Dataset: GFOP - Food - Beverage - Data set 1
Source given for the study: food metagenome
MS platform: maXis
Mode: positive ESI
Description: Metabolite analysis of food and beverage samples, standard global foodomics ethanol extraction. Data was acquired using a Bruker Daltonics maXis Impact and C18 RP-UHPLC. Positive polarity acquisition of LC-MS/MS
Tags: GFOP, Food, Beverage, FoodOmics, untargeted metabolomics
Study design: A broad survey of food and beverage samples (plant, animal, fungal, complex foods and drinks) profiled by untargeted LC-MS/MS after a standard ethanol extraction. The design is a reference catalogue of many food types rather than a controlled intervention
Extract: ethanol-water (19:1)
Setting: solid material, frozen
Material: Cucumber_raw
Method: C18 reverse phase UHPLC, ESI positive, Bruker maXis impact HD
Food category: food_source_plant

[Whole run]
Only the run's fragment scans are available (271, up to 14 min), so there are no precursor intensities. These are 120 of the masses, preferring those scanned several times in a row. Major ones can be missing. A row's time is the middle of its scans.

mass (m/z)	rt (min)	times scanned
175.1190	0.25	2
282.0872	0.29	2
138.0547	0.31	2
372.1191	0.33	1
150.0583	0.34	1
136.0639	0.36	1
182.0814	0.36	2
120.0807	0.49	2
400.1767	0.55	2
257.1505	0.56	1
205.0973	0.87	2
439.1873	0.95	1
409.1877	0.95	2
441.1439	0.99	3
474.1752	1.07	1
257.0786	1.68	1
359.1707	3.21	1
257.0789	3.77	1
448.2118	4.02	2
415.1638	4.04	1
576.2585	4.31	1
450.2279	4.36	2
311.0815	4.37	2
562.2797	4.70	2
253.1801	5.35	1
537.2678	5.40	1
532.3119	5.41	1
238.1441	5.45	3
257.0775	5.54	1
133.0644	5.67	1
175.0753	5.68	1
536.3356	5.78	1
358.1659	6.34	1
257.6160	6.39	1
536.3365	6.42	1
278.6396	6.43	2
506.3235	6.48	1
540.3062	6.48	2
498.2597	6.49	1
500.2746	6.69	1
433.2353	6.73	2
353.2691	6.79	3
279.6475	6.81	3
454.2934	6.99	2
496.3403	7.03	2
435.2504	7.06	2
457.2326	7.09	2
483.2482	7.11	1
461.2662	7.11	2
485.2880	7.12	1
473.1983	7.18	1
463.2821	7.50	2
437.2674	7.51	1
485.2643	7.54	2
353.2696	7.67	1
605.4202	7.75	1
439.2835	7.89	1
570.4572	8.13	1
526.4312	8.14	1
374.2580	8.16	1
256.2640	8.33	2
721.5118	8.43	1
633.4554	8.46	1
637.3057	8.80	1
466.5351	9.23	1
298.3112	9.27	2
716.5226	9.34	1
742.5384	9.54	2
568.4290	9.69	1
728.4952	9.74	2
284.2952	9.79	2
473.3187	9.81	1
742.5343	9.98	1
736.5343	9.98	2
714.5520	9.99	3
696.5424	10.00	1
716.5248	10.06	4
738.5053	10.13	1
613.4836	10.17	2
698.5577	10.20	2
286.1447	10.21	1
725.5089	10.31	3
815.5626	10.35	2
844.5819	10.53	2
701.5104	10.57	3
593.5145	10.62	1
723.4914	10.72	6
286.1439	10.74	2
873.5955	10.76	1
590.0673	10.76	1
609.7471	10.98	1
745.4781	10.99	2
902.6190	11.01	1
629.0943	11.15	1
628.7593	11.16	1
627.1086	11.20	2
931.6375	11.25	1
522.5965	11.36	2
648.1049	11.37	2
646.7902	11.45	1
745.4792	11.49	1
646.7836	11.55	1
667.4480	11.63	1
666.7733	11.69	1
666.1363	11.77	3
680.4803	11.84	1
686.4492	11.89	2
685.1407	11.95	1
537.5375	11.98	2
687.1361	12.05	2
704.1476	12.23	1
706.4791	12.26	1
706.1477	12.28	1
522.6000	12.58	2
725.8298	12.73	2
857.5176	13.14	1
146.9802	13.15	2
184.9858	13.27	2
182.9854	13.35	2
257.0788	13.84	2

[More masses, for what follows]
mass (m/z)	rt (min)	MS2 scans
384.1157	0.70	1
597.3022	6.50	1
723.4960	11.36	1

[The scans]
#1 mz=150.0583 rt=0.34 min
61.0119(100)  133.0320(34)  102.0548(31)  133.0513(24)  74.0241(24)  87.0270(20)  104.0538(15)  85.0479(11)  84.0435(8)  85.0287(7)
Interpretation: Best structure, with high confidence: Methionine, CSCCC(N)C(=O)O (C5H11NO2S, [M+H]+).

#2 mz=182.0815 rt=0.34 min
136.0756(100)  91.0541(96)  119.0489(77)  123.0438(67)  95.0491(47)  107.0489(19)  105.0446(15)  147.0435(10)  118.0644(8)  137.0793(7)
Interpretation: Putatively Tyrosine (C9H11NO3, [M+H]+): NC(Cc1ccc(O)cc1)C(=O)O. Belongs to Organic acids and derivatives > Carboxylic acids and derivatives.
Peaks:
- 147.0435 = C9H7O2+
- 136.0756 = C8H10NO+ tyrosine immonium
- 123.0438 = C7H7O2+
- 119.0489 = C8H7O+
- 118.0644 = C8H8N+
- 107.0489 = C7H7O+ hydroxybenzyl
- 95.0491 = C6H7O+ (*c1ccc(O)cc1)
- 91.0541 = C7H7+ benzyl/tropylium

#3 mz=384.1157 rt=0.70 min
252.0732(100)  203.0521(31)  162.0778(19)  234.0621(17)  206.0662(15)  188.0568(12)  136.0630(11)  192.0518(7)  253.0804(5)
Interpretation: Neutral formula C14H17N5O8 ([M+H]+); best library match S-N6-succinyladenosine, SMILES O=C(O)CC(Nc1ncnc2c1ncn2C1OC(CO)C(O)C1O)C(=O)O. Belongs to Nucleosides, nucleotides, and analogues > Purine nucleosides.
Peaks:
- 252.0732 = C9H10N5O4+ (*n1cnc2c(NC(CC(=O)O)C(=O)O)ncnc21)
- 192.0518 = C7H6N5O2+
- 188.0568 = C8H6N5O+
- 162.0778 = C7H8N5+
- 136.0630 = C7H8N2O+•

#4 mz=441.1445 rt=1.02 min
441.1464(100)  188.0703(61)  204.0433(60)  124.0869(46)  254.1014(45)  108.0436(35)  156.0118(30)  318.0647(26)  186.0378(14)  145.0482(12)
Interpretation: Likely Cc1cc(C)nc(NS(=O)(=O)c2ccc(NC3OC(CO)C(O)C(O)C3O)cc2)n1 (C18H24N4O7S, [M+H]+). Likely class: Benzene and substituted derivatives.
Structure candidates for C18H24N4O7S [M+H]+, most likely first:
- 0.74 Cc1cc(C)nc(NS(=O)(=O)c2ccc(NC3OC(CO)C(O)C(O)C3O)cc2)n1
- 0.26 not listed
Peaks:
- 441.1464 = C18H25N4O7S+ (precursor)
- 318.0647 = C12H16NO7S+ (*S(=O)(=O)c1ccc(NC2OC(CO)C(O)C(O)C2O)cc1)
- 188.0703 = C11H10NO2+
- 186.0378 = C11H8NS+
- 156.0118 = C6H6NO2S+
- 124.0869 = C6H10N3+ (*Nc1nc(C)cc(C)n1)
- 108.0436 = C6H6NO+

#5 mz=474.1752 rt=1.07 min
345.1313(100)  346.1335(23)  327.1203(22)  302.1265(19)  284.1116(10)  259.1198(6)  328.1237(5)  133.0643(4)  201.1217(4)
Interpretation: Likely Folinic acid, Nc1nc(=O)c2c([nH]1)NCC(CNc1ccc(C(=O)NC(CCC(=O)O)C(=O)O)cc1)N2C=O (C20H23N7O7, [M+H]+). Likely class: Carboxylic acids and derivatives.
Structure candidates for C20H23N7O7 [M+H]+, most likely first:
- 0.74 Folinic acid, Nc1nc(=O)c2c([nH]1)NCC(CNc1ccc(C(=O)NC(CCC(=O)O)C(=O)O)cc1)N2C=O
- 0.05 CN1C(=O)c2nc(N)nc(=O)n2CC1CNc1ccc(C(=O)NC(CCC(=O)O)C(=O)O)cc1
- 0.03 10-Formyltetrahydrofolate, Nc1nc2c(c(=O)[nH]1)NC(CN(C=O)c1ccc(C(=O)NC(CCC(=O)O)C(=O)O)cc1)CN2
- 0.18 not listed
Peaks:
- 345.1313 = C15H17N6O4+
- 259.1198 = C13H15N4O2+

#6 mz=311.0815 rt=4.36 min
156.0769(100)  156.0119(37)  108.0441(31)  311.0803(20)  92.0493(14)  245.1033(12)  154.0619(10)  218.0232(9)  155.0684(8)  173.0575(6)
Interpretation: Likely Sulfadimethoxine, COc1cc(NS(=O)(=O)c2ccc(N)cc2)nc(OC)n1 (C12H14N4O4S, [M+H]+). Likely class: Benzene and substituted derivatives.
Structure candidates for C12H14N4O4S [M+H]+, most likely first:
- 0.79 Sulfadimethoxine, COc1cc(NS(=O)(=O)c2ccc(N)cc2)nc(OC)n1
- 0.09 sulphamoprine, COc1cc(OC)nc(NS(=O)(=O)c2ccc(N)cc2)n1
- 0.05 Sulfadoxine, COc1ncnc(NS(=O)(=O)c2ccc(N)cc2)c1OC
- 0.07 not listed
Peaks:
- 311.0803 = C12H15N4O4S+ (precursor)
- 245.1033 = C12H13N4O2+
- 218.0232 = C6H8N3O4S+ (*S(=O)(=O)Nc1cc(OC)nc(OC)n1)
- 156.0769 = C6H10N3O2+ (*Nc1cc(OC)nc(OC)n1)
- 156.0119 = C6H6NO2S+ (*S(=O)(=O)c1ccc(N)cc1)
- 154.0619 = C6H8N3O2+ (*Nc1cc(OC)nc(OC)n1)
- 108.0441 = C6H6NO+
- 92.0493 = C6H6N+ (*c1ccc(N)cc1)

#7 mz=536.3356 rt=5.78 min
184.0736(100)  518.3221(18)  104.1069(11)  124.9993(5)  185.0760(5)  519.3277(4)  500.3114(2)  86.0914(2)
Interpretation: A weak lead: LPC 18:2;O, C26H50NO8P, [M+H]+.
Peaks:
- 518.3221 = C26H49NO7P+
- 184.0736 = C5H15NO4P+
- 124.9993 = C2H6O4P+
- 104.1069 = C5H14NO+

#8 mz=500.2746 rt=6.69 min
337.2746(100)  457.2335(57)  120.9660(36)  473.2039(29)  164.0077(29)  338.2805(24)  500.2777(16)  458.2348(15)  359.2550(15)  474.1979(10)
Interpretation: [M+Na]+ of LPE 18:2, C23H44NO7P.
Peaks:
- 500.2777 = C23H44NNaO7P+ (precursor)
- 457.2335 = C21H39NaO7P+
- 359.2550 = C21H36NaO3+
- 337.2746 = C21H37O3+
- 164.0077 = C2H8NNaO4P+

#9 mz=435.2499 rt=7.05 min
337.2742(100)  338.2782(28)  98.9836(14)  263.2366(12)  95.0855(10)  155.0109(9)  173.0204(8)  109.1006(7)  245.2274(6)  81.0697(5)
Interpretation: A weak lead: LPA 18:2, C21H39O7P, [M+H]+.
Peaks:
- 337.2742 = C21H37O3+
- 263.2366 = C18H31O+
- 245.2274 = C18H29+
- 173.0204 = C3H10O6P+
- 155.0109 = C3H8O5P+
- 109.1006 = C8H13+
- 98.9836 = H4O4P+
- 95.0855 = C7H11+
- 81.0697 = C6H9+

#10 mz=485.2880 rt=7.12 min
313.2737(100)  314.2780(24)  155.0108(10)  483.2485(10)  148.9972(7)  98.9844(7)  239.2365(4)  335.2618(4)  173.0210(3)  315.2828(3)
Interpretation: LPG 16:0, C22H45O9P, [M+H]+ (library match).
Peaks:
- 313.2737 = C19H37O3+
- 239.2365 = C16H31O+
- 173.0210 = C3H10O6P+
- 155.0108 = C3H8O5P+

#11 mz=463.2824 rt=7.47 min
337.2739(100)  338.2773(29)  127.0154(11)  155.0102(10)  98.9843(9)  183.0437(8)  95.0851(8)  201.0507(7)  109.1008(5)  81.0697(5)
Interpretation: Tentatively CCCCCC=CCC=CCCCCCCCC(=O)OCC(O)COP(=O)(O)OCC or a related isomer (C23H43O7P, [M+H]+). Likely class: Glycerophospholipids.
Structure candidates for C23H43O7P [M+H]+, most likely first:
- 0.41 CCCCCC=CCC=CCCCCCCCC(=O)OCC(O)COP(=O)(O)OCC
- 0.05 CCCCCC=CCC=CCCCCCCCC(=O)OC(CO)COP(=O)(O)OCC (in silico)
- 0.54 not listed
Peaks:
- 337.2739 = C21H37O3+
- 183.0437 = C12H7O2+
- 155.0102 = C3H8O5P+
- 127.0154 = C2H8O4P+
- 109.1008 = C8H13+
- 98.9843 = H4O4P+
- 95.0851 = C7H11+
- 81.0697 = C6H9+

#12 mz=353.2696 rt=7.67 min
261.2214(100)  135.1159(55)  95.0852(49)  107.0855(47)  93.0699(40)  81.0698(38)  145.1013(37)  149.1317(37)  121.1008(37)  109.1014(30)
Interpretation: [M+H]+ of MG 18:3, C21H36O4.
Peaks:
- 261.2214 = C18H29O+
- 149.1317 = C11H17+
- 145.1013 = C11H13+
- 135.1159 = C10H15+
- 121.1008 = C9H13+
- 109.1014 = C8H13+
- 107.0855 = C8H11+
- 95.0852 = C7H11+
- 93.0699 = C7H9+
- 81.0698 = C6H9+

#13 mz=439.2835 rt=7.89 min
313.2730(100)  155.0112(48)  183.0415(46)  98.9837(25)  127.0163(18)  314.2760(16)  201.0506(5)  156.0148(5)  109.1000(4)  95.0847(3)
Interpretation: Tentatively CCCCCCCCCCCCCCCC(=O)OCC(O)COP(=O)(O)OCC or a related isomer (C21H43O7P, [M+H]+).
Peaks:
- 313.2730 = C19H37O3+
- 183.0415 = C5H12O5P+
- 155.0112 = C3H8O5P+
- 127.0163 = C2H8O4P+
- 98.9837 = H4O4P+

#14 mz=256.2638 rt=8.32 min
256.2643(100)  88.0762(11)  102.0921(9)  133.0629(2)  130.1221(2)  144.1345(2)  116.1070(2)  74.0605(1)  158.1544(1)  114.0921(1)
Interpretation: Tentative: Palmitamide (C16H33NO, [M+H]+), CCCCCCCCCCCCCCCC(N)=O, or a close isomer. Branching and double-bond position are not determined by this spectrum.
Peaks:
- 256.2643 = C16H34NO+ (precursor)
- 158.1544 = C9H20NO+
- 130.1221 = C7H16NO+
- 116.1070 = C6H14NO+
- 102.0921 = C5H12NO+
- 88.0762 = C4H10NO+
- 74.0605 = C3H8NO+

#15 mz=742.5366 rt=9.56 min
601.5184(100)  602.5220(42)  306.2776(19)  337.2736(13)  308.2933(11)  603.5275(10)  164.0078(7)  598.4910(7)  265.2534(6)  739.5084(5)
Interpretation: Fragments are those of a phosphatidylethanolamine. Mass fits PE 36:3, C41H76NO8P, as [M+H]+. Only the total of carbons and double bonds is known.
Peaks:
- 601.5184 = C39H69O4+
- 337.2736 = C21H37O3+
- 308.2933 = C20H38NO+
- 306.2776 = C20H36NO+
- 265.2534 = C18H33O+

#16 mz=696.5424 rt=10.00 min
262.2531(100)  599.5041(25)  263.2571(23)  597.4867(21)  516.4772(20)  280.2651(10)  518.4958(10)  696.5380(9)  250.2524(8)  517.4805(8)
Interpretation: A weak lead: HexCer 34:3;O2, C40H73NO8, [M+H]+.
Peaks:
- 696.5380 = C40H74NO8+ (precursor)
- 599.5041 = C39H67O4+
- 597.4867 = C39H65O4+
- 518.4958 = C34H64NO2+
- 516.4772 = C34H62NO2+
- 280.2651 = C18H34NO+
- 262.2531 = C18H32N+
- 250.2524 = C17H32N+

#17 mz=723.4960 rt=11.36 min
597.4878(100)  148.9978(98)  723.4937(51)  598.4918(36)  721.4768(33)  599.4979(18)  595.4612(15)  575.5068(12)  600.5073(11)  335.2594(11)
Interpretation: Tentatively CCCCCC=CCC=CCCCCCCCC(=O)OCC(COP(=O)(O)OCC)OC(=O)CCCCCCCCCCCCCCC or a related isomer (C39H73O8P, [M+Na]+). Likely class: Glycerophospholipids.
Peaks:
- 723.4937 = C39H73NaO8P+ (precursor)
- 575.5068 = C37H67O4+
- 335.2594 = C21H35O3+
- 148.9978 = C2H7NaO4P+

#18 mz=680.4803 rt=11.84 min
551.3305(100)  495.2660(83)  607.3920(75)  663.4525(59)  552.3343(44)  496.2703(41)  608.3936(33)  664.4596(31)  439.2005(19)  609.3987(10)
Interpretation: Likely Tris(2,4-di-tert-butylphenyl)phosphate, CC(C)(C)c1ccc(OP(=O)(Oc2ccc(C(C)(C)C)cc2C(C)(C)C)Oc2ccc(C(C)(C)C)cc2C(C)(C)C)c(C(C)(C)C)c1 (C42H63O4P, [M+NH4]+). Likely class: Organic phosphoric acids and derivatives.
Structure candidates for C42H63O4P [M+NH4]+, most likely first:
- 0.80 Tris(2,4-di-tert-butylphenyl)phosphate, CC(C)(C)c1ccc(OP(=O)(Oc2ccc(C(C)(C)C)cc2C(C)(C)C)Oc2ccc(C(C)(C)C)cc2C(C)(C)C)c(C(C)(C)C)c1
- 0.20 not listed
Peaks:
- 664.4596 = C42H65O4P+•
- 663.4525 = C42H64O4P+
- 607.3920 = C38H56O4P+
- 551.3305 = C34H48O4P+
- 495.2660 = C30H40O4P+
- 439.2005 = C26H32O4P+

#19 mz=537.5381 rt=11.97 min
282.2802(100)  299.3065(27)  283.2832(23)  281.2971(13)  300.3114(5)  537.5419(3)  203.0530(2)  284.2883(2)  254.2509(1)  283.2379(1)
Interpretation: Tentatively N-[2-(hexadecanoylamino)ethyl]hexadecanamide, CCCCCCCCCCCCCCCC(=O)NCCNC(=O)CCCCCCCCCCCCCCC or a related isomer (C34H68N2O2, [M+H]+). Likely class: Fatty Acyls.
Peaks:
- 537.5419 = C34H69N2O2+ (precursor)
- 299.3065 = C18H39N2O+
- 282.2802 = C18H36NO+

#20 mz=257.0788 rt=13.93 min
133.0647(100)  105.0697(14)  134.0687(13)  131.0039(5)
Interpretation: Tentatively 1'-Acetoxychavicol acetate, C=CC(OC(C)=O)c1ccc(OC(C)=O)cc1 or a related isomer (C13H14O4, [M+Na]+).
Structure candidates for C13H14O4 [M+Na]+, most likely first:
- 0.37 1'-Acetoxychavicol acetate, C=CC(OC(C)=O)c1ccc(OC(C)=O)cc1
- 0.05 4-hydroxy cinnamyl alcohol diacetate, CC(=O)OCC=Cc1ccc(OC(C)=O)cc1
- 0.58 not listed
Peaks:
- 133.0647 = C9H9O+
- 105.0697 = C8H9+

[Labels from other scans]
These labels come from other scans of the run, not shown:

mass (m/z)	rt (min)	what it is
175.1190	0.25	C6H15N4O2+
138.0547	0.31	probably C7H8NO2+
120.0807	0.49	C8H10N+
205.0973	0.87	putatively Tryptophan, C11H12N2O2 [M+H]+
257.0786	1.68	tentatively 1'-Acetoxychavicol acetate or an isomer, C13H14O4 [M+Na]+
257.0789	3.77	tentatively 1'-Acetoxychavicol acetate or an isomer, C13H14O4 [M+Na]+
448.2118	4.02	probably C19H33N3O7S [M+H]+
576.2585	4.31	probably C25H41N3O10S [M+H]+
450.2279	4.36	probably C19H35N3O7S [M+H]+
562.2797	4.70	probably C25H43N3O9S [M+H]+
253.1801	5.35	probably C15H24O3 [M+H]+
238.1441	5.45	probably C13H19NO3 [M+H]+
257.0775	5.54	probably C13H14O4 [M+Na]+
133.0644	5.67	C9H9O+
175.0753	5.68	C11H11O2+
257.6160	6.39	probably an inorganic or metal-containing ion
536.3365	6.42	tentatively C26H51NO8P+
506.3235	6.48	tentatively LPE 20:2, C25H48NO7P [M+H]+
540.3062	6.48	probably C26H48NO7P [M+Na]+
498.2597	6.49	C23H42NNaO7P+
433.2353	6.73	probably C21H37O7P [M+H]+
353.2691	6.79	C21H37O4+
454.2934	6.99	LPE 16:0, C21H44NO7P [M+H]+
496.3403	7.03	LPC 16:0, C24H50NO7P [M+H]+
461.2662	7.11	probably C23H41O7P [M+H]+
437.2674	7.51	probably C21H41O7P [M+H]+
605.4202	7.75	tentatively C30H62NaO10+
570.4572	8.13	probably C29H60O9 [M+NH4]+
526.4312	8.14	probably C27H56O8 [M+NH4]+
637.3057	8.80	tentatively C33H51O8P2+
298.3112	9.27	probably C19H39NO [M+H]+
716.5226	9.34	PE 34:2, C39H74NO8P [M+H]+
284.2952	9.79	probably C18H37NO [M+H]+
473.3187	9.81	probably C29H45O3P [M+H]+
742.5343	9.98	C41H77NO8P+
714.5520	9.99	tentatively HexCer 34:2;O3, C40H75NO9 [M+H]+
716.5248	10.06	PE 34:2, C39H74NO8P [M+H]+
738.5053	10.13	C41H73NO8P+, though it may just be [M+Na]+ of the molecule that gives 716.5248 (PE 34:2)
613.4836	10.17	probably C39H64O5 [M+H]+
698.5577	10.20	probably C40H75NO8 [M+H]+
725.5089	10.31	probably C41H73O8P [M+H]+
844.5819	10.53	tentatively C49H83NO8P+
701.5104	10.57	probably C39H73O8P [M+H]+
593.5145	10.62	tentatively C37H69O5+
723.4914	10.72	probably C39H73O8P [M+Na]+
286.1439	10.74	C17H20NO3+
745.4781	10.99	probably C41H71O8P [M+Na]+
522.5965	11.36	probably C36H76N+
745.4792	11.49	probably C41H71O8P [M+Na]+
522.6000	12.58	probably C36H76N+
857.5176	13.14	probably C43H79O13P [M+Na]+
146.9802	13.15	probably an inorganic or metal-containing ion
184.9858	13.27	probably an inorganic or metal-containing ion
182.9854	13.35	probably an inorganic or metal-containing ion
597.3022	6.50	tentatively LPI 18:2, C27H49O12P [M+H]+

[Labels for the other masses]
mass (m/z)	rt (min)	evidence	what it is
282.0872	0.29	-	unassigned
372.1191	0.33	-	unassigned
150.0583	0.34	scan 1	likely Methionine, C5H11NO2S [M+H]+
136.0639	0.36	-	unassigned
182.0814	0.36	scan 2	putatively Tyrosine, C9H11NO3 [M+H]+
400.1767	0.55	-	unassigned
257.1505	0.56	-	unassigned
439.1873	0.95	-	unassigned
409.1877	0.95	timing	probably [2M+H]+ of the molecule that gives 205.0973 (putatively Tryptophan)
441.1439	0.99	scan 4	likely Cc1cc(C)nc(NS(=O)(=O)c2ccc(NC3OC(CO)C(O)C(O)C3O)cc2)n1, C18H24N4O7S [M+H]+
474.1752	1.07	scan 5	likely Folinic acid, C20H23N7O7 [M+H]+
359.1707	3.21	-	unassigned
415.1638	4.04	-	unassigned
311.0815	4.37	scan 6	likely Sulfadimethoxine, C12H14N4O4S [M+H]+, often an added standard
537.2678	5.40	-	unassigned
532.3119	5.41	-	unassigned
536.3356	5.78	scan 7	tentatively LPC 18:2;O, C26H50NO8P [M+H]+
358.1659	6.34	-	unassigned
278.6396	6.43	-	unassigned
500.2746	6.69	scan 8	LPE 18:2, C23H44NO7P [M+Na]+
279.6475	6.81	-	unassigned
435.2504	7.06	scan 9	tentatively LPA 18:2, C21H39O7P [M+H]+
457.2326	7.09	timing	probably [M+Na]+ of the molecule that gives 435.2504 (tentatively LPA 18:2)
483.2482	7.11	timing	probably [M+Na]+ of the molecule that gives 461.2662 (C23H41O7P)
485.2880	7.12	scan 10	putatively LPG 16:0, C22H45O9P [M+H]+
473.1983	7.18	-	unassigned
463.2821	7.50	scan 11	tentatively CCCCCC=CCC=CCCCCCCCC(=O)OCC(O)COP(=O)(O)OCC or an isomer, C23H43O7P [M+H]+
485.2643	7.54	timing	probably [M+Na]+ of the molecule that gives 463.2821 (tentatively CCCCCC=CCC=CCCCCCCCC(=O)OCC(O)COP(=O)(O)OCC or an isomer)
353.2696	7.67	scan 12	MG 18:3, C21H36O4 [M+H]+
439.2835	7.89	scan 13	tentatively CCCCCCCCCCCCCCCC(=O)OCC(O)COP(=O)(O)OCC or an isomer, C21H43O7P [M+H]+
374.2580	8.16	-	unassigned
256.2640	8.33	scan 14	tentatively Palmitamide or an isomer, C16H33NO [M+H]+, usually a lab contaminant
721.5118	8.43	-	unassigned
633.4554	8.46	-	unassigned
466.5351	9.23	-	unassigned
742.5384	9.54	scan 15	PE 36:3, C41H76NO8P [M+H]+
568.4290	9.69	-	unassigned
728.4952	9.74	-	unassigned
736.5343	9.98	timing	probably [M+Na]+ of the molecule that gives 714.5520 (tentatively HexCer 34:2;O3)
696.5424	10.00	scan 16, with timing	tentatively HexCer 34:3;O2, C40H73NO8 [M+H]+, though it may just be [M+H-H2O]+ of the molecule that gives 714.5520 (tentatively HexCer 34:2;O3)
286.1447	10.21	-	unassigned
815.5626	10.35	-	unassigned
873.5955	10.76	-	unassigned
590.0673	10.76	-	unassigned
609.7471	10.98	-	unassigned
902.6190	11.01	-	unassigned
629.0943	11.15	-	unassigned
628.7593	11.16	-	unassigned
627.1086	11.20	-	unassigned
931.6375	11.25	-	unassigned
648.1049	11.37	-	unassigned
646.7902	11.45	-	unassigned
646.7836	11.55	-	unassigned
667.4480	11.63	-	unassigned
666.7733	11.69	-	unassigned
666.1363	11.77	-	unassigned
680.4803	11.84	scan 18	likely Tris(2,4-di-tert-butylphenyl)phosphate, C42H63O4P [M+NH4]+, usually a lab contaminant
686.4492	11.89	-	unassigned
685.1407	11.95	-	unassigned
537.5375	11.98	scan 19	tentatively N-[2-(hexadecanoylamino)ethyl]hexadecanamide or an isomer, C34H68N2O2 [M+H]+, usually a lab contaminant
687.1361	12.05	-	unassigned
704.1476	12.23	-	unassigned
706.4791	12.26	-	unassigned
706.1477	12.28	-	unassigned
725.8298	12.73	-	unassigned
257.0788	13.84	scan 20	tentatively 1'-Acetoxychavicol acetate or an isomer, C13H14O4 [M+Na]+
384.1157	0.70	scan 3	putatively S-N6-succinyladenosine, C14H17N5O8 [M+H]+
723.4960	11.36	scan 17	tentatively CCCCCC=CCC=CCCCCCCCC(=O)OCC(COP(=O)(O)OCC)OC(=O)CCCCCCCCCCCCCCC or an isomer, C39H73O8P [M+Na]+

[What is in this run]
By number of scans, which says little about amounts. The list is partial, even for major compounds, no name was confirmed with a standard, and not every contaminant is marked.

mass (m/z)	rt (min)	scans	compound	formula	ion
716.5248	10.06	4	PE 34:2	C39H74NO8P	[M+H]+
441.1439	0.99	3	likely Cc1cc(C)nc(NS(=O)(=O)c2ccc(NC3OC(CO)C(O)C(O)C3O)cc2)n1	C18H24N4O7S	[M+H]+
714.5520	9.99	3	tentatively HexCer 34:2;O3	C40H75NO9	[M+H]+
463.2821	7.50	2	tentatively CCCCCC=CCC=CCCCCCCCC(=O)OCC(O)COP(=O)(O)OCC or an isomer	C23H43O7P	[M+H]+
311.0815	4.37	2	likely Sulfadimethoxine, often an added standard	C12H14N4O4S	[M+H]+
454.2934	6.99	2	LPE 16:0	C21H44NO7P	[M+H]+
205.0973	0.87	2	putatively Tryptophan	C11H12N2O2	[M+H]+
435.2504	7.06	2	tentatively LPA 18:2	C21H39O7P	[M+H]+
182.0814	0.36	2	putatively Tyrosine	C9H11NO3	[M+H]+
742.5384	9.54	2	PE 36:3	C41H76NO8P	[M+H]+
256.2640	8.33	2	tentatively Palmitamide or an isomer, usually a lab contaminant	C16H33NO	[M+H]+
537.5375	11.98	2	tentatively N-[2-(hexadecanoylamino)ethyl]hexadecanamide or an isomer, usually a lab contaminant	C34H68N2O2	[M+H]+
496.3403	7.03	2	LPC 16:0	C24H50NO7P	[M+H]+
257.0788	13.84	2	tentatively 1'-Acetoxychavicol acetate or an isomer	C13H14O4	[M+Na]+
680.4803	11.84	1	likely Tris(2,4-di-tert-butylphenyl)phosphate, usually a lab contaminant	C42H63O4P	[M+NH4]+
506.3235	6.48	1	tentatively LPE 20:2	C25H48NO7P	[M+H]+
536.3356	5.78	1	tentatively LPC 18:2;O	C26H50NO8P	[M+H]+
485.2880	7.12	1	putatively LPG 16:0	C22H45O9P	[M+H]+
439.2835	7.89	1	tentatively CCCCCCCCCCCCCCCC(=O)OCC(O)COP(=O)(O)OCC or an isomer	C21H43O7P	[M+H]+
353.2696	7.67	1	MG 18:3	C21H36O4	[M+H]+
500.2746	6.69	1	LPE 18:2	C23H44NO7P	[M+Na]+
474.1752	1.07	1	likely Folinic acid	C20H23N7O7	[M+H]+
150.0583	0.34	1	likely Methionine	C5H11NO2S	[M+H]+
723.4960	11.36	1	tentatively CCCCCC=CCC=CCCCCCCCC(=O)OCC(COP(=O)(O)OCC)OC(=O)CCCCCCCCCCCCCCC or an isomer	C39H73O8P	[M+Na]+
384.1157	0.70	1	putatively S-N6-succinyladenosine	C14H17N5O8	[M+H]+
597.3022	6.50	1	tentatively LPI 18:2	C27H49O12P	[M+H]+